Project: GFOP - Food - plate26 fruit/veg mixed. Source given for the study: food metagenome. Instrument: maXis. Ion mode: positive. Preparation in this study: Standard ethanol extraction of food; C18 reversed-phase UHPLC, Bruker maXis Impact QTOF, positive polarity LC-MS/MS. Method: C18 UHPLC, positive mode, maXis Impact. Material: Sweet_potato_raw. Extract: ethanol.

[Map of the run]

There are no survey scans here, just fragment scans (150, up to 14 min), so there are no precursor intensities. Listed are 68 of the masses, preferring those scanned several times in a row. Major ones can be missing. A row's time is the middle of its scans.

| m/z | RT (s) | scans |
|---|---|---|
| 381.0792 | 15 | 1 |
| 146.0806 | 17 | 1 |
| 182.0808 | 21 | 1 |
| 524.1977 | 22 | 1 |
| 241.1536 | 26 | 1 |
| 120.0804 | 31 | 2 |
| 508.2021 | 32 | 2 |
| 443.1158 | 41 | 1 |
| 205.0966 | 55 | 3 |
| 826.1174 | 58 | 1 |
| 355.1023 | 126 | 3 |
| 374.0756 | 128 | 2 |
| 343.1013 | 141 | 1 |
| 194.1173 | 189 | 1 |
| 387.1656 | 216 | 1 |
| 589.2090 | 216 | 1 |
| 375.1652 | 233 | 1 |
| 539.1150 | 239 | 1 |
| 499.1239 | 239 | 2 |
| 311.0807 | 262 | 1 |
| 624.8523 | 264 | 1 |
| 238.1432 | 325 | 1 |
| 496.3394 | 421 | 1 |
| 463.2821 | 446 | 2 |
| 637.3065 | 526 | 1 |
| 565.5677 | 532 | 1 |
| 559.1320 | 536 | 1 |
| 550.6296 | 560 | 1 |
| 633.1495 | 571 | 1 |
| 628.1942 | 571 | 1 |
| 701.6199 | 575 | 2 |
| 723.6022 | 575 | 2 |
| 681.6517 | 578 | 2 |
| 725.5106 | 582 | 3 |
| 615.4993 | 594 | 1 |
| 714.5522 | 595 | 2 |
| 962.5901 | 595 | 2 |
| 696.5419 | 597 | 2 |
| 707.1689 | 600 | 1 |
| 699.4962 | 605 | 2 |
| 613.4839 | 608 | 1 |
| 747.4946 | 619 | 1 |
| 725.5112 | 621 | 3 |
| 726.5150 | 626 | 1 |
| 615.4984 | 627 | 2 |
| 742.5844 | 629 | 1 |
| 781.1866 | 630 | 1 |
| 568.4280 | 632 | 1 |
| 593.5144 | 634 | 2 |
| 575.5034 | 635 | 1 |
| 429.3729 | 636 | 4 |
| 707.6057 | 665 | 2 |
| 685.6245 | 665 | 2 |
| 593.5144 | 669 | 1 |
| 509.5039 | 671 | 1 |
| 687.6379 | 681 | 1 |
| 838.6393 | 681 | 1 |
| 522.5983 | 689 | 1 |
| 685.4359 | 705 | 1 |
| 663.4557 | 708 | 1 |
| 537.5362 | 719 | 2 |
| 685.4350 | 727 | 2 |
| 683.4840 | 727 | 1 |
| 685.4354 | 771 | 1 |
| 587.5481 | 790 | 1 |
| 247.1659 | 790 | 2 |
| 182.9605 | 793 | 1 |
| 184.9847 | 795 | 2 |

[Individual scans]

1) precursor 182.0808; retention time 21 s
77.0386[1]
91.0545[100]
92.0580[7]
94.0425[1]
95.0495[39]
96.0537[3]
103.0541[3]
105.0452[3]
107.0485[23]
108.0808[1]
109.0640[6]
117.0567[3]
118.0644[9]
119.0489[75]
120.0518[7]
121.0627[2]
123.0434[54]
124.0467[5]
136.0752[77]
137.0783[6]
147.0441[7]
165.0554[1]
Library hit: Tyrosine; C9H11NO3; [M+H]+; NC(Cc1ccc(O)cc1)C(=O)O. (Carboxylic acids and derivatives).
Annotated peaks: 165.0554 C9H9O3+ loss of NH3; 147.0441 C9H7O2+ loss of H2O + NH3; 136.0752 C8H10NO+ tyrosine immonium; 123.0434 C7H7O2+ loss of C2H5NO; 119.0489 C8H7O+ loss of CH5NO2; 118.0644 C8H8N+ loss of CH2O2 + H2O; 109.0640 C7H9O+ (piece *Cc1ccc(O)cc1); 107.0485 C7H7O+ hydroxybenzyl; 103.0541 C8H7+ loss of CH5NO3; 95.0495 C6H7O+ (piece *c1ccc(O)cc1); 91.0545 C7H7+ benzyl/tropylium; 77.0386 C6H5+ phenyl

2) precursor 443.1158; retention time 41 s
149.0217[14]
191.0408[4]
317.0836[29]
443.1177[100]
[M+Na]+ of C17H24O12; probably Cc1occc(=O)c1OC1OC(COC2OCC(O)(CO)C2O)C(O)C(O)C1O or a near isomer.
Possible structures for C17H24O12 [M+Na]+ (probability): Cc1occc(=O)c1OC1OC(COC2OCC(O)(CO)C2O)C(O)C(O)C1O, p=0.35; Cc1occc(=O)c1OC1OC(CO)C(O)C(O)C1OC1OCC(O)(CO)C1O, p=0.14; Cc1occc(=O)c1OC1OC(COC2OCC(O)C(O)C2O)C(O)C(O)C1O, p=0.13; Cc1c(OC2OC(CO)C(O)C(O)C2OC2OCC(O)(CO)C2O)occc1=O, p=0.06; Cc1oc(=O)ccc1OC1OC(COC2OCC(O)(CO)C2O)C(O)C(O)C1O, p=0.04; something else, p=0.28

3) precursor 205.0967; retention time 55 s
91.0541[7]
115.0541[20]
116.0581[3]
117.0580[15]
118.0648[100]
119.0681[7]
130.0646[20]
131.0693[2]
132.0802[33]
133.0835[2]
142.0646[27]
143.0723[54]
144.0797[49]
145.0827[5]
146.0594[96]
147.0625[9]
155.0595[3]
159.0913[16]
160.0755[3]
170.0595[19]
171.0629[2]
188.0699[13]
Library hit: Tryptophan; C11H12N2O2; [M+H]+; NC(Cc1c[nH]c2ccccc12)C(=O)O.
Annotated peaks: 188.0699 C11H10NO2+ loss of NH3; 170.0595 C11H8NO+ loss of H2O + NH3; 159.0913 C10H11N2+ tryptophan immonium; 146.0594 C9H8NO+ loss of C2H5NO; 144.0797 C10H10N+ loss of CH3NO2; 143.0723 C10H9N+•; 142.0646 C10H8N+ loss of CH5NO2; 132.0802 C9H10N+ (piece *Cc1c[nH]c2ccccc12); 130.0646 C9H8N+ indolylmethyl (quinolinium); 118.0648 C8H8N+ (piece *c1c[nH]c2ccccc12); 117.0580 C8H7N+•; 115.0541 C9H7+ loss of C2H6N2O2; 91.0541 C7H7+

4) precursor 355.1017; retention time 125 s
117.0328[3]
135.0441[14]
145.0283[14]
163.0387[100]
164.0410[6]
Neutral formula C16H18O9 ([M+H]+); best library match Chlorogenic Acid, SMILES O=C(C=Cc1ccc(O)c(O)c1)OC1CC(O)(C(=O)O)CC(O)C1O. Could also be Cryptochlorogenic acid (O=C(C=Cc1ccc(O)c(O)c1)OC1C(O)CC(O)(C(=O)O)CC1O). Compound class: Organic oxygen compounds / Organooxygen compounds.
Annotated peaks: 163.0387 C9H7O3+; 145.0283 C9H5O2+; 135.0441 C8H7O2+; 117.0328 C8H5O+

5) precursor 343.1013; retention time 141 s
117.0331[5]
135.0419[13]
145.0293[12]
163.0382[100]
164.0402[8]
[M+H]+ of C15H18O9; probably Caffeic acid hexoside, O=C(C=Cc1ccc(O)c(O)c1)OC1OC(CO)C(O)C(O)C1O or a near isomer. Likely class: Cinnamic acids and derivatives.
Annotated peaks: 163.0382 C9H7O3+; 145.0293 C9H5O2+; 117.0331 C8H5O+
Possible structures for C15H18O9 [M+H]+ (probability): Caffeic acid hexoside, O=C(C=Cc1ccc(O)c(O)c1)OC1OC(CO)C(O)C(O)C1O, p=0.36; Caffeic acid 3-glucoside, O=C(O)C=Cc1ccc(O)c(OC2OC(CO)C(O)C(O)C2O)c1, p=0.04; something else, p=0.60

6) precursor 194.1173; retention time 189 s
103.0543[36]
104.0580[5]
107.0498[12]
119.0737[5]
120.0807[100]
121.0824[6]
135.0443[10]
Tentatively Ethyl L-phenylalanate, CCOC(=O)C(N)Cc1ccccc1 (C11H15NO2, [M+H]+). Likely class: Carboxylic acids and derivatives.
Annotated peaks: 135.0443 C8H7O2+ loss of C3H9N; 120.0807 C8H10N+ loss of C3H6O2; 107.0498 C7H7O+ loss of C4H9NO; 103.0543 C8H7+ loss of C3H9NO2
Possible structures for C11H15NO2 [M+H]+ (probability): Ethyl L-phenylalanate, CCOC(=O)C(N)Cc1ccccc1, p=0.63; something else, p=0.37

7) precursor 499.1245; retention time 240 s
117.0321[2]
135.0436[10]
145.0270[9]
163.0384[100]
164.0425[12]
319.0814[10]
Tentatively Isochlorogenic acid A, O=C(C=Cc1ccc(O)c(O)c1)OC1CC(O)(C(=O)O)CC(OC(=O)C=Cc2ccc(O)c(O)c2)C1O (C25H24O12, [M+H-H2O]+). Likely class: Organooxygen compounds.
Annotated peaks: 319.0814 C16H15O7+; 163.0384 C9H7O3+; 145.0270 C9H5O2+; 135.0436 C8H7O2+
Possible structures (probability): Isochlorogenic acid A, O=C(C=Cc1ccc(O)c(O)c1)OC1CC(O)(C(=O)O)CC(OC(=O)C=Cc2ccc(O)c(O)c2)C1O as [M+H-H2O]+, p=0.54; 3,4-di-O-caffeoylquinic acid, O=C(C=Cc1ccc(O)c(O)c1)OC1CC(O)(C(=O)O)CC(O)C1OC(=O)C=Cc1ccc(O)c(O)c1 as [M+H-H2O]+, p=0.06; Cynarin, O=C(C=Cc1ccc(O)c(O)c1)OC1CC(OC(=O)C=Cc2ccc(O)c(O)c2)(C(=O)O)CC(O)C1O as [M+H-H2O]+, p=0.06; 3,4-Dicaffeoyl-1,5-quinolactone, O=C(C=Cc1ccc(O)c(O)c1)OC1CC2(O)CC(OC2=O)C1OC(=O)C=Cc1ccc(O)c(O)c1 as [M+H]+, p=0.05; something else, p=0.29

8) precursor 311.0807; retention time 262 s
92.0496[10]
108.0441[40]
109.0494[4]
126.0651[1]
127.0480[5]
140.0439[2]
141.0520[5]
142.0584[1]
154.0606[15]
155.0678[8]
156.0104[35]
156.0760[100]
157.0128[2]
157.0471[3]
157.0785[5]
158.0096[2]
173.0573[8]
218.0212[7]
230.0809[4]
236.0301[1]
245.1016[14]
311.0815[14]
Likely Sulfadimethoxine, COc1cc(NS(=O)(=O)c2ccc(N)cc2)nc(OC)n1 (C12H14N4O4S, [M+H]+).
Annotated peaks: 311.0815 C12H15N4O4S+ precursor; 245.1016 C12H13N4O2+ loss of H2O2S; 218.0212 C6H8N3O4S+ (piece *S(=O)(=O)Nc1cc(OC)nc(OC)n1); 156.0760 C6H10N3O2+ (piece *Nc1cc(OC)nc(OC)n1); 156.0104 C6H6NO2S+ (piece *S(=O)(=O)c1ccc(N)cc1); 154.0606 C6H8N3O2+ (piece *Nc1cc(OC)nc(OC)n1); 108.0441 C6H6NO+; 92.0496 C6H6N+ (piece *c1ccc(N)cc1)
Possible structures for C12H14N4O4S [M+H]+ (probability): Sulfadimethoxine, COc1cc(NS(=O)(=O)c2ccc(N)cc2)nc(OC)n1, p=0.79; sulphamoprine, COc1cc(OC)nc(NS(=O)(=O)c2ccc(N)cc2)n1, p=0.09; Sulfadoxine, COc1ncnc(NS(=O)(=O)c2ccc(N)cc2)c1OC, p=0.05; something else, p=0.07

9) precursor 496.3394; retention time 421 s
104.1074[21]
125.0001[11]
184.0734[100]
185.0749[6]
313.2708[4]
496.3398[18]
Fragments are those of a lysophosphatidylcholine. Mass fits LPC 16:0, C24H50NO7P, as [M+H]+.
Annotated peaks: 496.3398 C24H51NO7P+ precursor; 313.2708 C19H37O3+; 184.0734 C5H15NO4P+; 125.0001 C2H6O4P+; 104.1074 C5H14NO+

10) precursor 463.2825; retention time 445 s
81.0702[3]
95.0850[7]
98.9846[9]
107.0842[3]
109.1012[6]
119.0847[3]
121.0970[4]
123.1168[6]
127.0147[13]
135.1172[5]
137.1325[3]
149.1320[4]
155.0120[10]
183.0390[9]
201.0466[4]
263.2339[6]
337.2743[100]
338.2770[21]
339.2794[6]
Tentatively CCCCCC=CCC=CCCCCCCCC(=O)OCC(O)COP(=O)(O)OCC or a related isomer (C23H43O7P, [M+H]+). Likely class: Glycerophospholipids.
Annotated peaks: 337.2743 C21H37O3+; 135.1172 C10H15+; 127.0147 C2H8O4P+; 123.1168 C9H15+; 109.1012 C8H13+; 98.9846 H4O4P+; 95.0850 C7H11+
Possible structures for C23H43O7P [M+H]+ (probability): CCCCCC=CCC=CCCCCCCCC(=O)OCC(O)COP(=O)(O)OCC, p=0.41; CCCCCC=CCC=CCCCCCCCC(=O)OC(CO)COP(=O)(O)OCC (in silico), p=0.05; something else, p=0.54

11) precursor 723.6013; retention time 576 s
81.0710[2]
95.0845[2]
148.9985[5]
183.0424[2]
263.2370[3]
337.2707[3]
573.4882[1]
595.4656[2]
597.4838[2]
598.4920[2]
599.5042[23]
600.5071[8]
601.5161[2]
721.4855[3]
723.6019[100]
Likely formula C44H80N2O4 ([M+Na]+, ion C44H80N2NaO4+). Another ion of the same compound would help confirm this.
Annotated peaks: 723.6019 C44H80N2NaO4+ precursor; 595.4656 C37H64NaO4+; 263.2370 C18H31O+; 95.0845 C7H11+

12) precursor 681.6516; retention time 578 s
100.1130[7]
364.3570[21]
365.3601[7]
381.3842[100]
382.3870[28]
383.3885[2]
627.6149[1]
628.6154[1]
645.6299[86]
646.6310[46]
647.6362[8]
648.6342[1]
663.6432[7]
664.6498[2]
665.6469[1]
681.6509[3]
Tentatively CCCCCCC(O)CCCCCCCCCCC(=O)NCCCCCCNC(=O)CCCCCCCCCCC(O)CCCCCC or a related isomer (C42H84N2O4, [M+H]+). Likely class: Fatty Acyls.
Annotated peaks: 681.6509 C42H85N2O4+ precursor; 663.6432 C42H83N2O3+ loss of H2O; 645.6299 C42H81N2O2+ loss of 2 H2O; 381.3842 C24H49N2O+; 364.3570 C24H46NO+; 100.1130 C6H14N+

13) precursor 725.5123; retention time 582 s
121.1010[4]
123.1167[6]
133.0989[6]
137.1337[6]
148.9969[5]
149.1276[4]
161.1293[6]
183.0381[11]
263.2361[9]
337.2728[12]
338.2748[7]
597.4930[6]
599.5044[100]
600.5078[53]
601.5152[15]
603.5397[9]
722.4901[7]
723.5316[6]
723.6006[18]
Likely formula C41H73O8P ([M+H]+, ion C41H74O8P+).
Annotated peaks: 601.5152 C39H69O4+; 600.5078 C39H68O4+•; 599.5044 C39H67O4+; 337.2728 C21H37O3+; 263.2361 C18H31O+; 123.1167 C9H15+; 121.1010 C9H13+

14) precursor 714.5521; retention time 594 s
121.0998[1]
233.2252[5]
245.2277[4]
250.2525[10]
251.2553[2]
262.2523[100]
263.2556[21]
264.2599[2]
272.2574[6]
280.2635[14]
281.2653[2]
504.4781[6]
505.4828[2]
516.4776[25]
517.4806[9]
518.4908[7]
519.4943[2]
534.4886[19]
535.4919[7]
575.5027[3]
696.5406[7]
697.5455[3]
Tentatively the lipid HexCer 34:2;O3 (C40H75NO9, [M+H]+).
Annotated peaks: 696.5406 C40H74NO8+ loss of H2O; 534.4886 C34H64NO3+; 518.4908 C34H64NO2+; 516.4776 C34H62NO2+; 504.4781 C33H62NO2+; 280.2635 C18H34NO+; 272.2574 C16H34NO2+; 262.2523 C18H32N+; 250.2525 C17H32N+; 233.2252 C17H29+

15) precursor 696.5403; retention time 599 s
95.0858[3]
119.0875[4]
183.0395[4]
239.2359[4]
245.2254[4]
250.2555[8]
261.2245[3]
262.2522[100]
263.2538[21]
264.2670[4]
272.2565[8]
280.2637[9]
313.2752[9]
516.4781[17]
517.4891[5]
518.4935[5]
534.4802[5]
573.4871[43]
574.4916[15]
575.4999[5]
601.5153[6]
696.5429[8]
Elutes with scan 14, and together they fit one molecule, C40H75NO9, as [M+H]+ there and [M+H-H2O]+ here. That would make the ion C40H74NO8+.
Annotated peaks: 696.5429 C40H74NO8+ precursor; 601.5153 C39H69O4+ loss of CH5NO4; 575.4999 C37H67O4+; 573.4871 C37H65O4+; 518.4935 C34H64NO2+; 516.4781 C34H62NO2+; 280.2637 C18H34NO+; 272.2565 C16H34NO2+; 262.2522 C18H32N+; 245.2254 C18H29+

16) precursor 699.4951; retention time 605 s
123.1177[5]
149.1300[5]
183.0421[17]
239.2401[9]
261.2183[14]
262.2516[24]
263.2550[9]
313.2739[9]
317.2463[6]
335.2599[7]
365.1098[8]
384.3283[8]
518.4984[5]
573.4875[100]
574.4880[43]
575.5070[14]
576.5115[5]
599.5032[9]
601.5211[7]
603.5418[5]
Likely formula C39H71O8P ([M+H]+, ion C39H72O8P+).
Annotated peaks: 601.5211 C39H69O4+ loss of H3PO4; 599.5032 C39H67O4+; 573.4875 C37H65O4+; 335.2599 C21H35O3+; 317.2463 C21H33O2+; 313.2739 C19H37O3+; 183.0421 C5H12O5P+; 123.1177 C9H15+

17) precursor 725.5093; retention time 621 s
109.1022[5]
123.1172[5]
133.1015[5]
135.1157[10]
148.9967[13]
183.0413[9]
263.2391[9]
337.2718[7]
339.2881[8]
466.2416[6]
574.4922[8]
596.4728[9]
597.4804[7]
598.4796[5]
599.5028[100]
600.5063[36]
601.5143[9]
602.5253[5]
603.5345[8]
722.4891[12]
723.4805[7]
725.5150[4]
Likely formula C41H73O8P ([M+H]+, ion C41H74O8P+).
Annotated peaks: 725.5150 C41H74O8P+ precursor; 603.5345 C39H71O4+; 601.5143 C39H69O4+; 599.5028 C39H67O4+; 339.2881 C21H39O3+; 337.2718 C21H37O3+; 183.0413 C5H12O5P+; 135.1157 C10H15+; 133.1015 C10H13+; 123.1172 C9H15+

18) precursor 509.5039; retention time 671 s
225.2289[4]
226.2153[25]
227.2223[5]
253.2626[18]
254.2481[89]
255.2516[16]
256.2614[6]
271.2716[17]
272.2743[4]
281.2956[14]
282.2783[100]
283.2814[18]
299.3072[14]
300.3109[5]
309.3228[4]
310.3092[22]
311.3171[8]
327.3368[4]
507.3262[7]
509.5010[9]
Tentatively N-[2-(tetradecanoylamino)ethyl]hexadecanamide, CCCCCCCCCCCCCCCC(=O)NCCNC(=O)CCCCCCCCCCCCC or a related isomer (C32H64N2O2, [M+H]+). Likely class: Fatty Acyls.
Annotated peaks: 509.5010 C32H65N2O2+ precursor; 327.3368 C20H43N2O+; 310.3092 C20H40NO+; 299.3072 C18H39N2O+; 282.2783 C18H36NO+; 281.2956 C18H37N2+; 271.2716 C16H35N2O+; 256.2614 C16H34NO+; 254.2481 C16H32NO+; 253.2626 C16H33N2+; 226.2153 C14H28NO+

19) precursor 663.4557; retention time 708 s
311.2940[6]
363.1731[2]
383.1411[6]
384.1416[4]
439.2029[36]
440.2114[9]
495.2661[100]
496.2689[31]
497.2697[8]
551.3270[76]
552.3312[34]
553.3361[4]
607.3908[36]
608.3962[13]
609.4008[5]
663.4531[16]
[M+H]+ of Tris(2,4-di-tert-butylphenyl)phosphate (C42H63O4P); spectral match. c1(OP(=O)(Oc2ccc(C(C)(C)C)cc2C(C)(C)C)Oc2ccc(C(C)(C)C)cc2C(C)(C)C)ccc(C(C)(C)C)cc1C(C)(C)C.
Annotated peaks: 663.4531 C42H64O4P+ precursor; 607.3908 C38H56O4P+ loss of C4H8; 551.3270 C34H48O4P+; 495.2661 C30H40O4P+; 439.2029 C26H32O4P+; 383.1411 C22H24O4P+

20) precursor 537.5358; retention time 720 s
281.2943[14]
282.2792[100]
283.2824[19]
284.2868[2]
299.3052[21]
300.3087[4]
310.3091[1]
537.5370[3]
Tentatively N-[2-(hexadecanoylamino)ethyl]hexadecanamide, CCCCCCCCCCCCCCCC(=O)NCCNC(=O)CCCCCCCCCCCCCCC or a related isomer (C34H68N2O2, [M+H]+).
Annotated peaks: 537.5370 C34H69N2O2+ precursor; 299.3052 C18H39N2O+; 282.2792 C18H36NO+; 281.2943 C18H37N2+

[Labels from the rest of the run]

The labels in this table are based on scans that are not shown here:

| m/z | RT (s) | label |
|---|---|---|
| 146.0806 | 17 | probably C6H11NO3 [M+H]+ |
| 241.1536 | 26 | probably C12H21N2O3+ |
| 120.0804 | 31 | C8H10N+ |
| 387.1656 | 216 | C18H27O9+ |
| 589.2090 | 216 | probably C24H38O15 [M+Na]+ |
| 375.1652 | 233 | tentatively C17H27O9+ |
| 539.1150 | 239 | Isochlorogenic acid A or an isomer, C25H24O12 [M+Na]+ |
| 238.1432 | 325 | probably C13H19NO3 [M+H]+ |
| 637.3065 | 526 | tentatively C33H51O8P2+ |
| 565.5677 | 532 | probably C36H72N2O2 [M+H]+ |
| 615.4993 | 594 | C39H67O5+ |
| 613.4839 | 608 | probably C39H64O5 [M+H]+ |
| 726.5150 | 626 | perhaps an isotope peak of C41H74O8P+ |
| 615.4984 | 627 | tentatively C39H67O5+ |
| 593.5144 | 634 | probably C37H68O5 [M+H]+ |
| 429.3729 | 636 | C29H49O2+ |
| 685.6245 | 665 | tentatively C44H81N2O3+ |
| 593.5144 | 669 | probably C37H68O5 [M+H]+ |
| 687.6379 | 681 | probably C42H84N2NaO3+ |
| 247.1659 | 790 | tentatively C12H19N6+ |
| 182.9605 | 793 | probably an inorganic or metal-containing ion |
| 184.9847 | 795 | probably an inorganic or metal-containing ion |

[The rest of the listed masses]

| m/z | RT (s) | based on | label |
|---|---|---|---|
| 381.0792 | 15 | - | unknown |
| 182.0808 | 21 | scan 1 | putatively Tyrosine, C9H11NO3 [M+H]+ |
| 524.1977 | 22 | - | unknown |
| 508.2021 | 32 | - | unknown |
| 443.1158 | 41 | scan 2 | likely Cc1occc(=O)c1OC1OC(COC2OCC(O)(CO)C2O)C(O)C(O)C1O or an isomer, C17H24O12 [M+Na]+ |
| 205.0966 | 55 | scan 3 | putatively Tryptophan, C11H12N2O2 [M+H]+ |
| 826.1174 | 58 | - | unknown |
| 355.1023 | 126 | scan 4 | putatively Chlorogenic Acid or an isomer, C16H18O9 [M+H]+ |
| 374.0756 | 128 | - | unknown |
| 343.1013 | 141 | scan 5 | likely Caffeic acid hexoside or an isomer, C15H18O9 [M+H]+ |
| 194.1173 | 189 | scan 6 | tentatively Ethyl L-phenylalanate, C11H15NO2 [M+H]+ |
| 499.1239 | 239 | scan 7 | tentatively Isochlorogenic acid A, C25H24O12 [M+H-H2O]+ |
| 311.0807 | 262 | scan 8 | likely Sulfadimethoxine, C12H14N4O4S [M+H]+, often an added standard |
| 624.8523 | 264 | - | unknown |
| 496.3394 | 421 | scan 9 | LPC 16:0, C24H50NO7P [M+H]+ |
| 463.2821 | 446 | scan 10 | tentatively CCCCCC=CCC=CCCCCCCCC(=O)OCC(O)COP(=O)(O)OCC or an isomer, C23H43O7P [M+H]+ |
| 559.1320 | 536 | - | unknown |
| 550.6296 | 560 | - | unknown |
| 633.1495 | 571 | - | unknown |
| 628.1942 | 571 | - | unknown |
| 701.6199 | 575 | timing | probably [M+H]+ of the molecule that gives 723.6022 (C44H80N2O4) |
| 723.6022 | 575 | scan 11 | probably C44H80N2O4 [M+Na]+ |
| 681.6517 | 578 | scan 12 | tentatively CCCCCCC(O)CCCCCCCCCCC(=O)NCCCCCCNC(=O)CCCCCCCCCCC(O)CCCCCC or an isomer, C42H84N2O4 [M+H]+, usually a lab contaminant |
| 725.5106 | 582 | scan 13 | probably C41H73O8P [M+H]+ |
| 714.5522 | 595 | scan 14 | tentatively HexCer 34:2;O3, C40H75NO9 [M+H]+ |
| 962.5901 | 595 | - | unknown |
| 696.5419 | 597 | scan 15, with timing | probably [M+H-H2O]+ of the molecule that gives 714.5522 (tentatively HexCer 34:2;O3) |
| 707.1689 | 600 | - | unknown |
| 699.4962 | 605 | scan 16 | probably C39H71O8P [M+H]+ |
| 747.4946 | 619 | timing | probably [M+Na]+ of the molecule that gives 725.5112 (C41H73O8P) |
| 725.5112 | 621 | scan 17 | probably C41H73O8P [M+H]+ |
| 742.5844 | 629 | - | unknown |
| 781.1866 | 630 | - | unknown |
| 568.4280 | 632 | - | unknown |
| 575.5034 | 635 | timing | probably [M+H-H2O]+ of the molecule that gives 593.5144 (C37H68O5) |
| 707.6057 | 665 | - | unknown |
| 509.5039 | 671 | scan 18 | tentatively N-[2-(tetradecanoylamino)ethyl]hexadecanamide or an isomer, C32H64N2O2 [M+H]+, usually a lab contaminant |
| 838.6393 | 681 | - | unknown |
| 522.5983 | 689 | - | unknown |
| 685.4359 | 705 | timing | probably [M+Na]+ of the molecule that gives 663.4557 (putatively Tris(2,4-di-tert-butylphenyl)phosphate), usually a lab contaminant |
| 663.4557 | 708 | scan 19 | putatively Tris(2,4-di-tert-butylphenyl)phosphate, C42H63O4P [M+H]+, usually a lab contaminant |
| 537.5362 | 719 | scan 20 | tentatively N-[2-(hexadecanoylamino)ethyl]hexadecanamide or an isomer, C34H68N2O2 [M+H]+, usually a lab contaminant |
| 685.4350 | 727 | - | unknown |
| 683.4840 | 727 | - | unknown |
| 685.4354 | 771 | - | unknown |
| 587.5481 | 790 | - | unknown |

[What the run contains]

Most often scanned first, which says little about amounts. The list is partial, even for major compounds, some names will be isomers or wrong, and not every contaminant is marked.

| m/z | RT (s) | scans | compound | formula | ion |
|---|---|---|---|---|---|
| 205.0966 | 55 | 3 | putatively Tryptophan | C11H12N2O2 | [M+H]+ |
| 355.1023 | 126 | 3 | putatively Chlorogenic Acid or an isomer | C16H18O9 | [M+H]+ |
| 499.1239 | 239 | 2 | tentatively Isochlorogenic acid A | C25H24O12 | [M+H-H2O]+ |
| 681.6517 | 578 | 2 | tentatively CCCCCCC(O)CCCCCCCCCCC(=O)NCCCCCCNC(=O)CCCCCCCCCCC(O)CCCCCC or an isomer, usually a lab contaminant | C42H84N2O4 | [M+H]+ |
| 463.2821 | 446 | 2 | tentatively CCCCCC=CCC=CCCCCCCCC(=O)OCC(O)COP(=O)(O)OCC or an isomer | C23H43O7P | [M+H]+ |
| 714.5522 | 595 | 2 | tentatively HexCer 34:2;O3 | C40H75NO9 | [M+H]+ |
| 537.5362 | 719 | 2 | tentatively N-[2-(hexadecanoylamino)ethyl]hexadecanamide or an isomer, usually a lab contaminant | C34H68N2O2 | [M+H]+ |
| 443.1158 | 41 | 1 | likely Cc1occc(=O)c1OC1OC(COC2OCC(O)(CO)C2O)C(O)C(O)C1O or an isomer | C17H24O12 | [M+Na]+ |
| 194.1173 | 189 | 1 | tentatively Ethyl L-phenylalanate | C11H15NO2 | [M+H]+ |
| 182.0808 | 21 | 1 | putatively Tyrosine | C9H11NO3 | [M+H]+ |
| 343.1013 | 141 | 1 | likely Caffeic acid hexoside or an isomer | C15H18O9 | [M+H]+ |
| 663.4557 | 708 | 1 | putatively Tris(2,4-di-tert-butylphenyl)phosphate, usually a lab contaminant | C42H63O4P | [M+H]+ |
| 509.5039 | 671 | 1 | tentatively N-[2-(tetradecanoylamino)ethyl]hexadecanamide or an isomer, usually a lab contaminant | C32H64N2O2 | [M+H]+ |
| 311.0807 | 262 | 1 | likely Sulfadimethoxine, often an added standard | C12H14N4O4S | [M+H]+ |
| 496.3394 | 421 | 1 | LPC 16:0 | C24H50NO7P | [M+H]+ |